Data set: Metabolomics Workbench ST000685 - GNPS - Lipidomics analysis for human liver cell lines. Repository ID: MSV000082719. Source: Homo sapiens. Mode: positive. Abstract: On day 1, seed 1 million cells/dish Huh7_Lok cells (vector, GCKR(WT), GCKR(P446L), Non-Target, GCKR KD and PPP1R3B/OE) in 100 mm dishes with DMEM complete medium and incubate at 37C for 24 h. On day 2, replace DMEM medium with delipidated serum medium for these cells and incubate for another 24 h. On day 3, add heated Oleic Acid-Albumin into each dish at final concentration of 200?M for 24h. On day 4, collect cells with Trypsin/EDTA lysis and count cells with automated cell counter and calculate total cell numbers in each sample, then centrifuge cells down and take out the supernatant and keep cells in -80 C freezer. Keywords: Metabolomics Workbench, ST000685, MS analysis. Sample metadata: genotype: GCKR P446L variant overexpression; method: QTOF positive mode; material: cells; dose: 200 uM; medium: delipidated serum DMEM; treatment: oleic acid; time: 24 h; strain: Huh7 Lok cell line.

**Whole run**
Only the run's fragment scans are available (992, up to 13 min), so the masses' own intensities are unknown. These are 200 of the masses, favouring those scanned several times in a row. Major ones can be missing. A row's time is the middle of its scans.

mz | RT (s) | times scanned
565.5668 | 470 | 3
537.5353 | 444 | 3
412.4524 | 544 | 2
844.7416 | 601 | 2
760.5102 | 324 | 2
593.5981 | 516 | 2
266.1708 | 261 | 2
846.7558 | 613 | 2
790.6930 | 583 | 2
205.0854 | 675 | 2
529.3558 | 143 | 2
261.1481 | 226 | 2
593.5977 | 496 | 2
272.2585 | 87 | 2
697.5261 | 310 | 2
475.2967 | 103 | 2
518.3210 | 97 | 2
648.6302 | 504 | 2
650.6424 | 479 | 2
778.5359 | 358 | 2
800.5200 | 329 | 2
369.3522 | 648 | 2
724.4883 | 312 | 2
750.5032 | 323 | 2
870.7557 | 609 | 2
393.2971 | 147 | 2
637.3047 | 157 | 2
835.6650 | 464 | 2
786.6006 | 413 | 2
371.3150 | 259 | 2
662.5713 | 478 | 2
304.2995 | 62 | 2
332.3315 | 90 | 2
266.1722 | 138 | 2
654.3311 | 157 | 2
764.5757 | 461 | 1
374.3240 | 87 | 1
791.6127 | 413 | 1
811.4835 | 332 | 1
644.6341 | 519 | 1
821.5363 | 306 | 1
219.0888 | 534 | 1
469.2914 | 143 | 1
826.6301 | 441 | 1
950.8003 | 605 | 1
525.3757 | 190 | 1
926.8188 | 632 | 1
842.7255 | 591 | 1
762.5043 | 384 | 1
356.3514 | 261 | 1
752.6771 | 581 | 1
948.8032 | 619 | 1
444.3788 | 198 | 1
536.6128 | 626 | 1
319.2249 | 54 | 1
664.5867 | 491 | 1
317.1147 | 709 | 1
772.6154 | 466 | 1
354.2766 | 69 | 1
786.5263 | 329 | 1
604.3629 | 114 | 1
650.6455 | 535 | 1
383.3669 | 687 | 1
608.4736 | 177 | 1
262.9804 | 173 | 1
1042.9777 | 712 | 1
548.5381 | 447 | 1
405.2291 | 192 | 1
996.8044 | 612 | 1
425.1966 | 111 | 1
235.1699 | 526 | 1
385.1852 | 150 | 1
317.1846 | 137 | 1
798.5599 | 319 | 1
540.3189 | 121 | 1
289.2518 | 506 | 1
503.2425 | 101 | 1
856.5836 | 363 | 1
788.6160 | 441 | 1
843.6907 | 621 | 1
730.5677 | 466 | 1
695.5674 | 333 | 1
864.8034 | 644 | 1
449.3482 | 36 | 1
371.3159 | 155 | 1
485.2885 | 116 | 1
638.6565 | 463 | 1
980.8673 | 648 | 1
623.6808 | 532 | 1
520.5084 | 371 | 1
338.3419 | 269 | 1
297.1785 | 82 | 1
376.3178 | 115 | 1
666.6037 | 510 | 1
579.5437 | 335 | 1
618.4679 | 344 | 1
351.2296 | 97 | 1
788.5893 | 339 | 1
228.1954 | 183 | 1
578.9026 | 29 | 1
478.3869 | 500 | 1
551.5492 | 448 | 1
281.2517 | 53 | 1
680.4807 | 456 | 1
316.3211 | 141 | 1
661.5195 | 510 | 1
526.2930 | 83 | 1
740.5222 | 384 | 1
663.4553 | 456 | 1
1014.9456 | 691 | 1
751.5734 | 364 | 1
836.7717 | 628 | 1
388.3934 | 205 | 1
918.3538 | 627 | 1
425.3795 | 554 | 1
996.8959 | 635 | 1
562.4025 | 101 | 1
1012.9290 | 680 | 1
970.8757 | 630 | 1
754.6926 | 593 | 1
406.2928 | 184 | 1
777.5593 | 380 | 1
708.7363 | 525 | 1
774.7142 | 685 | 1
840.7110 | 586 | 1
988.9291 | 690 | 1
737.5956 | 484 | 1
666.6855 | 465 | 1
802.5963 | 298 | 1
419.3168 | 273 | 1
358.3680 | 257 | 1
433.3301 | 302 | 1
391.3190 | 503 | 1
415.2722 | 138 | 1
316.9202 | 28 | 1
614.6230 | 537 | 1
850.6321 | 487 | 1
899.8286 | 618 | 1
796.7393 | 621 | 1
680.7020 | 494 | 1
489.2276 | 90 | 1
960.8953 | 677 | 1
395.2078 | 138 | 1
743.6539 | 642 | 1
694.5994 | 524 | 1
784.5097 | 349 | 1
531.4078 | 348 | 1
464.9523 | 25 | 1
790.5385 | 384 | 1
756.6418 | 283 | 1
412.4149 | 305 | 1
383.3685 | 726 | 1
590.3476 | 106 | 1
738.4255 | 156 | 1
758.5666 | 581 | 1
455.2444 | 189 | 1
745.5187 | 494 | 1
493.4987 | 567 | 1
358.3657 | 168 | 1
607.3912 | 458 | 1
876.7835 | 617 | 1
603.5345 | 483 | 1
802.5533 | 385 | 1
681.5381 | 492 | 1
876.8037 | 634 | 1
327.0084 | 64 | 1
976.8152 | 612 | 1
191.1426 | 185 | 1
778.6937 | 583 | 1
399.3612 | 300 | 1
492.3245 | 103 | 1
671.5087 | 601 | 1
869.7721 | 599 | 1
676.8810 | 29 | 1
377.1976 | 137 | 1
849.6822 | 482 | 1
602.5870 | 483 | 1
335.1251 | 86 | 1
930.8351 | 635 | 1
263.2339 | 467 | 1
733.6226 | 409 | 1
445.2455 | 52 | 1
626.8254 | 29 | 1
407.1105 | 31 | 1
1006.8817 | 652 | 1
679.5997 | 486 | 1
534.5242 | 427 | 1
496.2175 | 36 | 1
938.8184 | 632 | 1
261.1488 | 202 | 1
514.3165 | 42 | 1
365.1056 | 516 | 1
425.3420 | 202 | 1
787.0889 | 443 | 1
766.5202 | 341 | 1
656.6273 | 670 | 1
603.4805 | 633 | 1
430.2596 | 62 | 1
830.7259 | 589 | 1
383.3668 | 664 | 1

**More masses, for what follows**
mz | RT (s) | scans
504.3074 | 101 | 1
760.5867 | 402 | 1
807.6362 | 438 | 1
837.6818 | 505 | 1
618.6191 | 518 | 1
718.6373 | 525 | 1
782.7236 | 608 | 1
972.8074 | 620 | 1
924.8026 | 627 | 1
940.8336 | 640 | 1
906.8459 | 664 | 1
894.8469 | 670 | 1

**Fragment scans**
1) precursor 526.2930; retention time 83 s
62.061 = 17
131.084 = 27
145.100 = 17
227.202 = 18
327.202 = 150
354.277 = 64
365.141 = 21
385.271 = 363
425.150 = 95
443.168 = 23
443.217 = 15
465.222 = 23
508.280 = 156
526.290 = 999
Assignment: lysophosphatidylethanolamine; LPE 22:6; C27H44NO7P; [M+H]+.
Annotated peaks:
131.084: C10H11+
145.100: C11H13+
227.202: C14H27O2+
443.217: C22H36O7P+
508.280: C27H43NO6P+
526.290: C27H45NO7P+ (precursor)

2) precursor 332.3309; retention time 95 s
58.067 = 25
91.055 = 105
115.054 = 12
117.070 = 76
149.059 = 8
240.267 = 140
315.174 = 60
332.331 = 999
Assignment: [M]+ of C23H42N: Benzyl-dimethyl-tetradecylammonium, CCCCCCCCCCCCCC[N+](C)(C)Cc1ccccc1, or an isomer much like it. Estimated probability 0.90. Likely class: Benzene and substituted derivatives.
Annotated peaks:
91.055: C7H7+
117.070: C9H9+
240.267: C16H34N+
332.331: C23H42N+ (precursor)

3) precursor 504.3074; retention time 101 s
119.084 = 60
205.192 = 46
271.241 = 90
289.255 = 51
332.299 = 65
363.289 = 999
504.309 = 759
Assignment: Level 3: LPE 20:3 | C25H46NO7P | [M+H]+. Double-bond position and branching are not determined.
Annotated peaks:
271.241: C20H31+
363.289: C23H39O3+
504.309: C25H47NO7P+ (precursor)

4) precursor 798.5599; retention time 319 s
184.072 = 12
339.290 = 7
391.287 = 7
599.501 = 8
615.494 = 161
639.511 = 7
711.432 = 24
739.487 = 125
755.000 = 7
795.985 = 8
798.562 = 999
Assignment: Likely the lipid PC 34:1;O (C42H82NO9P, [M+Na]+). Estimated probability 0.80.
Annotated peaks:
339.290: C21H39O3+
739.487: C39H73NaO9P+
798.562: C42H82NNaO9P+ (precursor)

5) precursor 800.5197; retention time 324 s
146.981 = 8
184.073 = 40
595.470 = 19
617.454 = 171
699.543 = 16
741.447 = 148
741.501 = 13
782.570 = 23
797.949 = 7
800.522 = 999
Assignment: Tentatively the lipid PC 36:6 (C44H76NO8P, [M+Na]+). Estimated probability 0.59.
Annotated peaks:
146.981: C2H5NaO4P+
741.447: C41H67NaO8P+
800.522: C44H76NNaO8P+ (precursor)

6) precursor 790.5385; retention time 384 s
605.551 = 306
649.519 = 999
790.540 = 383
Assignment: Lipid: PE 40:7 (C45H76NO8P, [M+H]+).
Annotated peaks:
605.551: C39H73O4+
649.519: C43H69O4+
790.540: C45H77NO8P+ (precursor)

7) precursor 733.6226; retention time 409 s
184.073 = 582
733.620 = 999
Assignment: [M+H]+ of SM 36:0;O2, C41H85N2O6P. Estimated probability 1.00.
Annotated peaks:
184.073: C5H15NO4P+
733.620: C41H86N2O6P+ (precursor)

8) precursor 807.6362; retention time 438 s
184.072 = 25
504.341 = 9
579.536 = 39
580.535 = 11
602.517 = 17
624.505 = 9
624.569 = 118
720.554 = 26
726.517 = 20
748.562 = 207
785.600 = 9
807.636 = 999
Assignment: [M+Na]+ of SM 40:2;O2, C45H89N2O6P. Estimated probability 0.95.
Annotated peaks:
624.505: C35H72NNaO4P+
748.562: C42H80NNaO6P+
807.636: C45H89N2NaO6P+ (precursor)

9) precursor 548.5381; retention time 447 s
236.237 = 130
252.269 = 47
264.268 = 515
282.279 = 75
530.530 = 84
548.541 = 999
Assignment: Fragments are those of a ceramide. Mass fits Cer 18:1;O2/18:0, C36H71NO3, as [M+H-H2O]+.
Annotated peaks:
236.237: C16H30N+
252.269: C17H34N+
264.268: C18H34N+
282.279: C18H36NO+
530.530: C36H68NO+
548.541: C36H70NO2+ (precursor)

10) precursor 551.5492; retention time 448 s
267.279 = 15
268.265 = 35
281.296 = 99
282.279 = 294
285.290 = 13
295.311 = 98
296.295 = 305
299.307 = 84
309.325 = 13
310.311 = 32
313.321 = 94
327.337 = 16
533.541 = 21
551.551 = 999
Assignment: [M+H]+ of C35H70N2O2; a weak lead is N-[2-(hexadecanoylamino)ethyl]heptadecanamide, CCCCCCCCCCCCCCCCC(=O)NCCNC(=O)CCCCCCCCCCCCCCC or something close to it. Estimated probability 0.57. Likely class: Fatty Acyls.
Annotated peaks:
267.279: C17H35N2+
268.265: C17H34NO+
281.296: C18H37N2+
282.279: C18H36NO+
285.290: C17H37N2O+
295.311: C19H39N2+
296.295: C19H38NO+
299.307: C18H39N2O+
309.325: C20H41N2+
310.311: C20H40NO+
313.321: C19H41N2O+
327.337: C20H43N2O+
533.541: C35H69N2O+
551.551: C35H71N2O2+ (precursor)

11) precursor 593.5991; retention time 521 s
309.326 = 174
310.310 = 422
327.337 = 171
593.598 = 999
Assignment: Likely CCCCCCCCCCCCCCCCCC(=O)NCCNC(=O)CCCCCCCCCCCCCCCCC or a close isomer (C38H76N2O2, [M+H]+). Estimated probability 0.75. Likely class: Fatty Acyls.
Annotated peaks:
309.326: C20H41N2+
310.310: C20H40NO+
327.337: C20H43N2O+
593.598: C38H77N2O2+ (precursor)

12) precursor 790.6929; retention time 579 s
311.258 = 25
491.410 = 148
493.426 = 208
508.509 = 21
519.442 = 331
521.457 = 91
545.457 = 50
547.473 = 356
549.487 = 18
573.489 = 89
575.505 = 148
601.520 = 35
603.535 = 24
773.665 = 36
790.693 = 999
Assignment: [M+NH4]+ of TG 46:3, C49H88O6 (rule-based lipid annotation).
Annotated peaks:
311.258: C19H35O3+
491.410: C31H55O4+
493.426: C31H57O4+
508.509: C33H66NO2+
519.442: C33H59O4+
521.457: C33H61O4+
545.457: C35H61O4+
547.473: C35H63O4+
549.487: C35H65O4+
573.489: C37H65O4+
575.505: C37H67O4+
601.520: C39H69O4+
603.535: C39H71O4+
773.665: C49H89O6+
790.693: C49H92NO6+ (precursor)

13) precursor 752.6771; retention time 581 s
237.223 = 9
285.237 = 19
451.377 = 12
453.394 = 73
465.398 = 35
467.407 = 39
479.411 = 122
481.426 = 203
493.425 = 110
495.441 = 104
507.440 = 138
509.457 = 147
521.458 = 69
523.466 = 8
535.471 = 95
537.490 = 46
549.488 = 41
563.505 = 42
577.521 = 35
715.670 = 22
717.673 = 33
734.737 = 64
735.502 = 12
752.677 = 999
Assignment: Level 3: TG 43:1 | C46H86O6 | [M+NH4]+.
Annotated peaks:
237.223: C16H29O+
451.377: C28H51O4+
453.394: C28H53O4+
467.407: C29H55O4+
479.411: C30H55O4+
481.426: C30H57O4+
493.425: C31H57O4+
495.441: C31H59O4+
507.440: C32H59O4+
509.457: C32H61O4+
521.458: C33H61O4+
535.471: C34H63O4+
537.490: C34H65O4+
549.488: C35H65O4+
563.505: C36H67O4+
577.521: C37H69O4+
752.677: C46H90NO6+ (precursor)

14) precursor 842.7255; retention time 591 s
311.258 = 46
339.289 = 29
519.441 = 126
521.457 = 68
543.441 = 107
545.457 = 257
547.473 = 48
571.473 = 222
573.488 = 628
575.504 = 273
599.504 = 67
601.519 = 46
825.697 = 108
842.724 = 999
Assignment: Lipid: TG 50:5 (C53H92O6, [M+NH4]+).
Annotated peaks:
311.258: C19H35O3+
339.289: C21H39O3+
519.441: C33H59O4+
521.457: C33H61O4+
543.441: C35H59O4+
545.457: C35H61O4+
547.473: C35H63O4+
571.473: C37H63O4+
573.488: C37H65O4+
575.504: C37H67O4+
599.504: C39H67O4+
601.519: C39H69O4+
825.697: C53H93O6+
842.724: C53H96NO6+ (precursor)

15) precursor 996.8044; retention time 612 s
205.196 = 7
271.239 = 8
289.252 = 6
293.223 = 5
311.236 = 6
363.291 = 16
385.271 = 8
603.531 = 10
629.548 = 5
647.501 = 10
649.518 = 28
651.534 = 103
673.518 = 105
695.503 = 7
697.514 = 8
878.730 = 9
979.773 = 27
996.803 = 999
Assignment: Lipid: TG 62:12 (C65H102O6, [M+NH4]+).
Annotated peaks:
289.252: C20H33O+
311.236: C22H31O+
385.271: C25H37O3+
603.531: C39H71O4+
629.548: C41H73O4+
647.501: C43H67O4+
649.518: C43H69O4+
651.534: C43H71O4+
673.518: C45H69O4+
695.503: C47H67O4+
697.514: C47H69O4+
979.773: C65H103O6+
996.803: C65H106NO6+ (precursor)

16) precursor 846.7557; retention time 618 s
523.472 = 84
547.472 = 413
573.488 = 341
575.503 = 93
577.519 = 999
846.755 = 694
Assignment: Lipid: TG 50:3 (C53H96O6, [M+NH4]+).
Annotated peaks:
523.472: C33H63O4+
547.472: C35H63O4+
573.488: C37H65O4+
575.503: C37H67O4+
577.519: C37H69O4+
846.755: C53H100NO6+ (precursor)

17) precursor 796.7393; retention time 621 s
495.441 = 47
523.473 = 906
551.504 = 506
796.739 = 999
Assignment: Level 3: TG 46:0 | C49H94O6 | [M+NH4]+.
Annotated peaks:
495.441: C31H59O4+
523.473: C33H63O4+
551.504: C35H67O4+
796.739: C49H98NO6+ (precursor)

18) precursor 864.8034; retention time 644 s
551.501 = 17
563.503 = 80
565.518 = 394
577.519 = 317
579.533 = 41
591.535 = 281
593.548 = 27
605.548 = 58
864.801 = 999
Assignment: triacylglycerol; TG 51:1; C54H102O6; [M+NH4]+.
Annotated peaks:
551.501: C35H67O4+
563.503: C36H67O4+
565.518: C36H69O4+
577.519: C37H69O4+
579.533: C37H71O4+
591.535: C38H71O4+
593.548: C38H73O4+
605.548: C39H73O4+
864.801: C54H106NO6+ (precursor)

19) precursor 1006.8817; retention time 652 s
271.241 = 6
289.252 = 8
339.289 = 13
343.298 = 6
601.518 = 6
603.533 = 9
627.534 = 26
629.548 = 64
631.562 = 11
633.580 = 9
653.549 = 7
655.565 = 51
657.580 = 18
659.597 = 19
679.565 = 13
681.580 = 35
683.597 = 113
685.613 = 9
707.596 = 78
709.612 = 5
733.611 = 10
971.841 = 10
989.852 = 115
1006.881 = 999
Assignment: Level 3: TG 62:7 | C65H112O6 | [M+NH4]+.
Annotated peaks:
271.241: C20H31+
289.252: C20H33O+
339.289: C21H39O3+
343.298: C24H39O+
601.518: C39H69O4+
603.533: C39H71O4+
627.534: C41H71O4+
629.548: C41H73O4+
631.562: C41H75O4+
633.580: C41H77O4+
653.549: C43H73O4+
655.565: C43H75O4+
657.580: C43H77O4+
659.597: C43H79O4+
679.565: C45H75O4+
681.580: C45H77O4+
683.597: C45H79O4+
685.613: C45H81O4+
707.596: C47H79O4+
709.612: C47H81O4+
733.611: C49H81O4+
971.841: C65H111O5+
989.852: C65H113O6+
1006.881: C65H116NO6+ (precursor)

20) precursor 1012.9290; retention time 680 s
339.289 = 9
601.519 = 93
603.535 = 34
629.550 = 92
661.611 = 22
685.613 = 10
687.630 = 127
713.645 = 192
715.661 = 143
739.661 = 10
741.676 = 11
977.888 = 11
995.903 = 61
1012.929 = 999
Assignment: triacylglycerol; TG 62:4; C65H118O6; [M+NH4]+. Only the total of carbons and double bonds is known.
Annotated peaks:
339.289: C21H39O3+
601.519: C39H69O4+
603.535: C39H71O4+
629.550: C41H73O4+
661.611: C43H81O4+
685.613: C45H81O4+
687.630: C45H83O4+
713.645: C47H85O4+
715.661: C47H87O4+
739.661: C49H87O4+
741.676: C49H89O4+
977.888: C65H117O5+
995.903: C65H119O6+
1012.929: C65H122NO6+ (precursor)

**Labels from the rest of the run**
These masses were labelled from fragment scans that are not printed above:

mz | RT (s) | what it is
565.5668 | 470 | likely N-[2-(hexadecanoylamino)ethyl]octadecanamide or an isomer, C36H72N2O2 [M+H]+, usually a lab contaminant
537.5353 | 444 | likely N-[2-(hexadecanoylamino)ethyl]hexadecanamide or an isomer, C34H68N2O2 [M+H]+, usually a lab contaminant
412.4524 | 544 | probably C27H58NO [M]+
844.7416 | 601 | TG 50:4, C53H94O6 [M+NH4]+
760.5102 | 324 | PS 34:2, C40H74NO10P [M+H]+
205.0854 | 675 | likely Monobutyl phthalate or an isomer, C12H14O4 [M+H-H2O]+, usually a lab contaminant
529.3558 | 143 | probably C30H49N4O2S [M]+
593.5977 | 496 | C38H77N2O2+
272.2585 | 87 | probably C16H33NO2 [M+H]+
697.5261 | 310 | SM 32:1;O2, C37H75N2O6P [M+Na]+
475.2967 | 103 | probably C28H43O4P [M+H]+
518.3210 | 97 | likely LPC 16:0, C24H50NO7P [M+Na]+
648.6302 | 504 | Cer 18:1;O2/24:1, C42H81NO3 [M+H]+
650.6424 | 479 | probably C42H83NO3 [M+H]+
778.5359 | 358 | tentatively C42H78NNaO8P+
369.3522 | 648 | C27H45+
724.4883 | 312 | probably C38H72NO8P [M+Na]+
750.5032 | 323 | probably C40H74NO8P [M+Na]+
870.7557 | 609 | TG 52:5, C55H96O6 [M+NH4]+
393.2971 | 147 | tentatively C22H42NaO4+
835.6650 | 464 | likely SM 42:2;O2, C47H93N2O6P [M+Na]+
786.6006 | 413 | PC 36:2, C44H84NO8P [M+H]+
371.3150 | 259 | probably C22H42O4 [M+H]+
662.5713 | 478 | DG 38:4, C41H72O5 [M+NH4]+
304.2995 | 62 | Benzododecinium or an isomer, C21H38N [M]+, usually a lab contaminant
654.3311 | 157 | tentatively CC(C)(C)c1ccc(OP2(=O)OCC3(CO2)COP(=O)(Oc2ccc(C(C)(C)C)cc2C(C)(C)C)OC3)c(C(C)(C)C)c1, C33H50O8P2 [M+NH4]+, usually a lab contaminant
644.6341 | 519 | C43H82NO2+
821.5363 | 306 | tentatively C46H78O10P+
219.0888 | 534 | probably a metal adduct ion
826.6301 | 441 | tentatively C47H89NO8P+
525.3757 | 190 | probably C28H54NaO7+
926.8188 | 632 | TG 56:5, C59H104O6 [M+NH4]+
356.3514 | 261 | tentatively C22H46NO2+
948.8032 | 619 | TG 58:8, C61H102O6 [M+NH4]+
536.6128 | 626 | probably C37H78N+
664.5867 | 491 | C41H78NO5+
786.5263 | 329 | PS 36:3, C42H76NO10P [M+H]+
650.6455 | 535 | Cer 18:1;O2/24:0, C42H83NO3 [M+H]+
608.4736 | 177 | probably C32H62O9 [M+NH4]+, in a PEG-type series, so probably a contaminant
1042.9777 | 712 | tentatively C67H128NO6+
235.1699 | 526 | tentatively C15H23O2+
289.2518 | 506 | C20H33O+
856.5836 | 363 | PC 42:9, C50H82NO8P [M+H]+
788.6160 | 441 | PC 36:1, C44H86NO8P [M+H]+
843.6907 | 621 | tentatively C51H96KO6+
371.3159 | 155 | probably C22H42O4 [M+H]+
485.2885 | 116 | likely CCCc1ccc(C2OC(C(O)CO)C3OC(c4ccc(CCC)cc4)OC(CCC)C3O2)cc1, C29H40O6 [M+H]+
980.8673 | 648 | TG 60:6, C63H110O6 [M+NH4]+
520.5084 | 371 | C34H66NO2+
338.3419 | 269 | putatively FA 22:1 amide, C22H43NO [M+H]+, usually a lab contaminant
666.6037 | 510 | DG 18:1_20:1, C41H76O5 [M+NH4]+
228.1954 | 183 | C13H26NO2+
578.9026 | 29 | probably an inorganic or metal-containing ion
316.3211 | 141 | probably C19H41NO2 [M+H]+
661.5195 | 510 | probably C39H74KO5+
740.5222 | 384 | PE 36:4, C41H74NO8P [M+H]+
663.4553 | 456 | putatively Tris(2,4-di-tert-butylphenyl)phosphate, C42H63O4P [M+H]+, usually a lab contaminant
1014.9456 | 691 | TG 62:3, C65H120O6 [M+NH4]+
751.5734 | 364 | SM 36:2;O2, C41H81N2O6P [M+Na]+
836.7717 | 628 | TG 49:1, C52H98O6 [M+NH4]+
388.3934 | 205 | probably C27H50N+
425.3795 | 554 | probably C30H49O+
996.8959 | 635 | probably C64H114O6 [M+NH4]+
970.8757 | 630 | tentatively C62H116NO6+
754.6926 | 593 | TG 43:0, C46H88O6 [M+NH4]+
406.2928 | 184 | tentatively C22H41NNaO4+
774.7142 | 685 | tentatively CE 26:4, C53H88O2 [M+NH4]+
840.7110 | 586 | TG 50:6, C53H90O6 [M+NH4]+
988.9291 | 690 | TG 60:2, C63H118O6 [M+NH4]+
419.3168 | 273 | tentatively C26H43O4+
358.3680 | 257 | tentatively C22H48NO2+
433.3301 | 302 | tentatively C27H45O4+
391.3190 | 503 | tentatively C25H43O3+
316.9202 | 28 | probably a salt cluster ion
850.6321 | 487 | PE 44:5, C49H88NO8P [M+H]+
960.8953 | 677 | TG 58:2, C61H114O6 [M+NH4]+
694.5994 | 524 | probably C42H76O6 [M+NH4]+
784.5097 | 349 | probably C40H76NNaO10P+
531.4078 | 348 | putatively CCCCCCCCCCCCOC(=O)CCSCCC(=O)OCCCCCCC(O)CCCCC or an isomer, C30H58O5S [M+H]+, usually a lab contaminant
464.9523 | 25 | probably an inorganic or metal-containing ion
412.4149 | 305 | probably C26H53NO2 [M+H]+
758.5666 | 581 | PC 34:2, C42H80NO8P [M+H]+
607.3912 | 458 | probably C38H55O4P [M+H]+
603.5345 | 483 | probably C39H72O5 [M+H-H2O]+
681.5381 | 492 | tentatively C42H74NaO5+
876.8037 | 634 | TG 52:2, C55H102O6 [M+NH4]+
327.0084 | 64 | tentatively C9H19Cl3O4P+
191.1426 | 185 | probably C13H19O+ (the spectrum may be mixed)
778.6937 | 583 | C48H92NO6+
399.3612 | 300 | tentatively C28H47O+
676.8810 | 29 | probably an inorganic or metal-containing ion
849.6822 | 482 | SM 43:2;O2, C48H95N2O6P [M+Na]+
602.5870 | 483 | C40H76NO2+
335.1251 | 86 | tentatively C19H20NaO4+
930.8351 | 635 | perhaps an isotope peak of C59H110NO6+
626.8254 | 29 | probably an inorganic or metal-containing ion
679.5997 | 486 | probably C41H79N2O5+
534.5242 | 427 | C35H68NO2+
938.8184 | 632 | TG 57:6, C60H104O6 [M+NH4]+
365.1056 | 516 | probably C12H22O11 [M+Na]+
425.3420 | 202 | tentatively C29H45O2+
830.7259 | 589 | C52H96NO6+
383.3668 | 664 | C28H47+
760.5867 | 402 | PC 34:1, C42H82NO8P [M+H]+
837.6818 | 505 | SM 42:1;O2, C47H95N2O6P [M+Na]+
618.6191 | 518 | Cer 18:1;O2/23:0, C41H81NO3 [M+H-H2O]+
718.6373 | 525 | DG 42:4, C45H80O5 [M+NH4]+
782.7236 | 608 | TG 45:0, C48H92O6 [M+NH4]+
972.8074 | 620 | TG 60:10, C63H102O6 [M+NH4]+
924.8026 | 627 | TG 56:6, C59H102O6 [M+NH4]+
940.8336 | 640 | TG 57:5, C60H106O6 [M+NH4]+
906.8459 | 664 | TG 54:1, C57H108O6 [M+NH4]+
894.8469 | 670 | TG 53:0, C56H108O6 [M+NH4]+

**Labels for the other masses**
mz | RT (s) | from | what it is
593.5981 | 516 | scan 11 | likely CCCCCCCCCCCCCCCCCC(=O)NCCNC(=O)CCCCCCCCCCCCCCCCC or an isomer, C38H76N2O2 [M+H]+, usually a lab contaminant
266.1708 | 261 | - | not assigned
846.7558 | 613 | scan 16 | TG 50:3, C53H96O6 [M+NH4]+
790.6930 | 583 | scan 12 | TG 46:3, C49H88O6 [M+NH4]+
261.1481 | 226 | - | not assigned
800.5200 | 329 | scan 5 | tentatively PC 36:6, C44H76NO8P [M+Na]+
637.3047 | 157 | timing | probably [M+H]+ of the molecule that gives 654.3311 (C33H50O8P2), usually a lab contaminant
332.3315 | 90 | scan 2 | Benzyl-dimethyl-tetradecylammonium or an isomer, C23H42N [M]+, usually a lab contaminant
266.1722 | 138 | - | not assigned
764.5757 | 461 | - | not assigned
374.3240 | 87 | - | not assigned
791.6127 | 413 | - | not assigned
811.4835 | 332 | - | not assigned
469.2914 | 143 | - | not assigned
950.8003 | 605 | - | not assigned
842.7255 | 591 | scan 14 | TG 50:5, C53H92O6 [M+NH4]+
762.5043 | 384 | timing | probably [M+Na]+ of the molecule that gives 740.5222 (PE 36:4)
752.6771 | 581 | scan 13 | TG 43:1, C46H86O6 [M+NH4]+
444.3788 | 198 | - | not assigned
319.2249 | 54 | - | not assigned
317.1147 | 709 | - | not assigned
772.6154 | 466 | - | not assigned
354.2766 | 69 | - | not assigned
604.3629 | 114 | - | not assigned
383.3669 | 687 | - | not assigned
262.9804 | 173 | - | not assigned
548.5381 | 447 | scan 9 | Cer 18:1;O2/18:0, C36H71NO3 [M+H-H2O]+
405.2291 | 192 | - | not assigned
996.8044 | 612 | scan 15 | TG 62:12, C65H102O6 [M+NH4]+
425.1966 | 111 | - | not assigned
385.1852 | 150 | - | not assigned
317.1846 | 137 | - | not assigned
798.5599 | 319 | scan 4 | likely PC 34:1;O, C42H82NO9P [M+Na]+
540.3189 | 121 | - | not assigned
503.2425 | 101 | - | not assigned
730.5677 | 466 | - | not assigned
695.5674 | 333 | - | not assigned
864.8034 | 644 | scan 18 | TG 51:1, C54H102O6 [M+NH4]+
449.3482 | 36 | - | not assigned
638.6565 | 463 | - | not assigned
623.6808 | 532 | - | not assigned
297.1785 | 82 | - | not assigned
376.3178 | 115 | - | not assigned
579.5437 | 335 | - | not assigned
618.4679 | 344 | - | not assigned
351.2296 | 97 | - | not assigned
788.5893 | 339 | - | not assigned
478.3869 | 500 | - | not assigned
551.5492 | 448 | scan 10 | tentatively N-[2-(hexadecanoylamino)ethyl]heptadecanamide or an isomer, C35H70N2O2 [M+H]+, usually a lab contaminant
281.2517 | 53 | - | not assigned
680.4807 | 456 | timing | probably [M+NH4]+ of the molecule that gives 663.4553 (putatively Tris(2,4-di-tert-butylphenyl)phosphate), usually a lab contaminant
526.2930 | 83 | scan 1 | LPE 22:6, C27H44NO7P [M+H]+
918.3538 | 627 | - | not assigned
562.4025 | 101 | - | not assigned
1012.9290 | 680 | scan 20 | TG 62:4, C65H118O6 [M+NH4]+
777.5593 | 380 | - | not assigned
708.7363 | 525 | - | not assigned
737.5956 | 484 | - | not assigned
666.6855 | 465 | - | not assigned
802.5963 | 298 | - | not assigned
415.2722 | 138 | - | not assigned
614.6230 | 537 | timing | probably [M+H-2H2O]+ of the molecule that gives 650.6455 (Cer 18:1;O2/24:0)
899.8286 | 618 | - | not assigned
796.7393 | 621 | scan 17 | TG 46:0, C49H94O6 [M+NH4]+
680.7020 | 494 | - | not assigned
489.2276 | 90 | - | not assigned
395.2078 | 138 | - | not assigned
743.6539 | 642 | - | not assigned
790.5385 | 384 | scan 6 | PE 40:7, C45H76NO8P [M+H]+
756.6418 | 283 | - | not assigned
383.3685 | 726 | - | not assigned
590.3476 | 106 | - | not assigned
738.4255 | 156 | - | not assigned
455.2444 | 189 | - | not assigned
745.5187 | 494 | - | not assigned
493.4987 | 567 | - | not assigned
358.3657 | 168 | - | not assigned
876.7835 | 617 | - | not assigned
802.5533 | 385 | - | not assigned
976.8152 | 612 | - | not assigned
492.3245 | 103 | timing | probably [M+NH4]+ of the molecule that gives 475.2967 (C28H43O4P)
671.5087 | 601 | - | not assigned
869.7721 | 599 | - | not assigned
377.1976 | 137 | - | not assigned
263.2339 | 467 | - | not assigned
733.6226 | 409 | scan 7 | SM 36:0;O2, C41H85N2O6P [M+H]+
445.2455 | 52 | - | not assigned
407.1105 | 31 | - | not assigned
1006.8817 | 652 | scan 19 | TG 62:7, C65H112O6 [M+NH4]+
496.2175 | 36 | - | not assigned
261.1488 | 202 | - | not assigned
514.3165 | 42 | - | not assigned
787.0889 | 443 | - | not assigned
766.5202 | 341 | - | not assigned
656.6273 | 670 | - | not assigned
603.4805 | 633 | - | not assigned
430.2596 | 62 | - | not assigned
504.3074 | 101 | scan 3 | LPE 20:3, C25H46NO7P [M+H]+
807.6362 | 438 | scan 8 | SM 40:2;O2, C45H89N2O6P [M+Na]+

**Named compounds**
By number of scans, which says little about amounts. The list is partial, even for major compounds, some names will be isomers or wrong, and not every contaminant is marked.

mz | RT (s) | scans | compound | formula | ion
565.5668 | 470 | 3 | likely N-[2-(hexadecanoylamino)ethyl]octadecanamide or an isomer, usually a lab contaminant | C36H72N2O2 | [M+H]+
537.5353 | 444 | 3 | likely N-[2-(hexadecanoylamino)ethyl]hexadecanamide or an isomer, usually a lab contaminant | C34H68N2O2 | [M+H]+
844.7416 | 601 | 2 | TG 50:4 | C53H94O6 | [M+NH4]+
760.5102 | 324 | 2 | PS 34:2 | C40H74NO10P | [M+H]+
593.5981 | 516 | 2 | likely CCCCCCCCCCCCCCCCCC(=O)NCCNC(=O)CCCCCCCCCCCCCCCCC or an isomer, usually a lab contaminant | C38H76N2O2 | [M+H]+
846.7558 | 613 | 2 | TG 50:3 | C53H96O6 | [M+NH4]+
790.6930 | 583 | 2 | TG 46:3 | C49H88O6 | [M+NH4]+
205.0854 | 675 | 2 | likely Monobutyl phthalate or an isomer, usually a lab contaminant | C12H14O4 | [M+H-H2O]+
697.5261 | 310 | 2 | SM 32:1;O2 | C37H75N2O6P | [M+Na]+
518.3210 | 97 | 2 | likely LPC 16:0 | C24H50NO7P | [M+Na]+
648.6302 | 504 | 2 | Cer 18:1;O2/24:1 | C42H81NO3 | [M+H]+
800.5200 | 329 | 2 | tentatively PC 36:6 | C44H76NO8P | [M+Na]+
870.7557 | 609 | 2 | TG 52:5 | C55H96O6 | [M+NH4]+
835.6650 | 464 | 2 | likely SM 42:2;O2 | C47H93N2O6P | [M+Na]+
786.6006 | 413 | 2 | PC 36:2 | C44H84NO8P | [M+H]+
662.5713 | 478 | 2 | DG 38:4 | C41H72O5 | [M+NH4]+
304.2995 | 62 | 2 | Benzododecinium or an isomer, usually a lab contaminant | C21H38N | [M]+
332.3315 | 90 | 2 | Benzyl-dimethyl-tetradecylammonium or an isomer, usually a lab contaminant | C23H42N | [M]+
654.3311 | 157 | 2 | tentatively CC(C)(C)c1ccc(OP2(=O)OCC3(CO2)COP(=O)(Oc2ccc(C(C)(C)C)cc2C(C)(C)C)OC3)c(C(C)(C)C)c1, usually a lab contaminant | C33H50O8P2 | [M+NH4]+
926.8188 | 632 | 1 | TG 56:5 | C59H104O6 | [M+NH4]+
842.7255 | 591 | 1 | TG 50:5 | C53H92O6 | [M+NH4]+
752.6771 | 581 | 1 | TG 43:1 | C46H86O6 | [M+NH4]+
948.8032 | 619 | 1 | TG 58:8 | C61H102O6 | [M+NH4]+
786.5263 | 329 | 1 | PS 36:3 | C42H76NO10P | [M+H]+
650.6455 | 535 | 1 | Cer 18:1;O2/24:0 | C42H83NO3 | [M+H]+
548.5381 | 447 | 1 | Cer 18:1;O2/18:0 | C36H71NO3 | [M+H-H2O]+
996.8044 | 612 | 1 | TG 62:12 | C65H102O6 | [M+NH4]+
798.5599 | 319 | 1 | likely PC 34:1;O | C42H82NO9P | [M+Na]+
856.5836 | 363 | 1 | PC 42:9 | C50H82NO8P | [M+H]+
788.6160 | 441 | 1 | PC 36:1 | C44H86NO8P | [M+H]+
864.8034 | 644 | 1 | TG 51:1 | C54H102O6 | [M+NH4]+
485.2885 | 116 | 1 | likely CCCc1ccc(C2OC(C(O)CO)C3OC(c4ccc(CCC)cc4)OC(CCC)C3O2)cc1 | C29H40O6 | [M+H]+
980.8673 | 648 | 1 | TG 60:6 | C63H110O6 | [M+NH4]+
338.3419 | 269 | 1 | putatively FA 22:1 amide, usually a lab contaminant | C22H43NO | [M+H]+
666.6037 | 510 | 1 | DG 18:1_20:1 | C41H76O5 | [M+NH4]+
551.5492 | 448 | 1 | tentatively N-[2-(hexadecanoylamino)ethyl]heptadecanamide or an isomer, usually a lab contaminant | C35H70N2O2 | [M+H]+
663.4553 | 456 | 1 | putatively Tris(2,4-di-tert-butylphenyl)phosphate, usually a lab contaminant | C42H63O4P | [M+H]+
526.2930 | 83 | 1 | LPE 22:6 | C27H44NO7P | [M+H]+
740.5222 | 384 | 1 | PE 36:4 | C41H74NO8P | [M+H]+
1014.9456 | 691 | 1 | TG 62:3 | C65H120O6 | [M+NH4]+
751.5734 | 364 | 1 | SM 36:2;O2 | C41H81N2O6P | [M+Na]+
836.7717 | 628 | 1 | TG 49:1 | C52H98O6 | [M+NH4]+
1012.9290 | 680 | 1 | TG 62:4 | C65H118O6 | [M+NH4]+
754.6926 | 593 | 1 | TG 43:0 | C46H88O6 | [M+NH4]+
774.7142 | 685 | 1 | tentatively CE 26:4 | C53H88O2 | [M+NH4]+
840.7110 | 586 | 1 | TG 50:6 | C53H90O6 | [M+NH4]+
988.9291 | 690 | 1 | TG 60:2 | C63H118O6 | [M+NH4]+
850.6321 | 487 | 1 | PE 44:5 | C49H88NO8P | [M+H]+
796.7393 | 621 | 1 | TG 46:0 | C49H94O6 | [M+NH4]+
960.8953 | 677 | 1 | TG 58:2 | C61H114O6 | [M+NH4]+
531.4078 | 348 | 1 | putatively CCCCCCCCCCCCOC(=O)CCSCCC(=O)OCCCCCCC(O)CCCCC or an isomer, usually a lab contaminant | C30H58O5S | [M+H]+
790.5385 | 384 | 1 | PE 40:7 | C45H76NO8P | [M+H]+
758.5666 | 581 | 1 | PC 34:2 | C42H80NO8P | [M+H]+
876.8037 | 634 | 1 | TG 52:2 | C55H102O6 | [M+NH4]+
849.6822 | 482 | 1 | SM 43:2;O2 | C48H95N2O6P | [M+Na]+
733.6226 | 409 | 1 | SM 36:0;O2 | C41H85N2O6P | [M+H]+
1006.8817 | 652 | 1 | TG 62:7 | C65H112O6 | [M+NH4]+
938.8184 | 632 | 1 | TG 57:6 | C60H104O6 | [M+NH4]+
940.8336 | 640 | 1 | TG 57:5 | C60H106O6 | [M+NH4]+
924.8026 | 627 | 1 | TG 56:6 | C59H102O6 | [M+NH4]+
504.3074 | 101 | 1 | LPE 20:3 | C25H46NO7P | [M+H]+
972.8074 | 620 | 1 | TG 60:10 | C63H102O6 | [M+NH4]+
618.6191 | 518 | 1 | Cer 18:1;O2/23:0 | C41H81NO3 | [M+H-H2O]+
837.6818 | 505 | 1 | SM 42:1;O2 | C47H95N2O6P | [M+Na]+
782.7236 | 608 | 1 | TG 45:0 | C48H92O6 | [M+NH4]+
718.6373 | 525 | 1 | DG 42:4 | C45H80O5 | [M+NH4]+
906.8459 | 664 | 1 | TG 54:1 | C57H108O6 | [M+NH4]+
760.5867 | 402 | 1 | PC 34:1 | C42H82NO8P | [M+H]+
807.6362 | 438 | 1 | SM 40:2;O2 | C45H89N2O6P | [M+Na]+
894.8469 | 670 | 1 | TG 53:0 | C56H108O6 | [M+NH4]+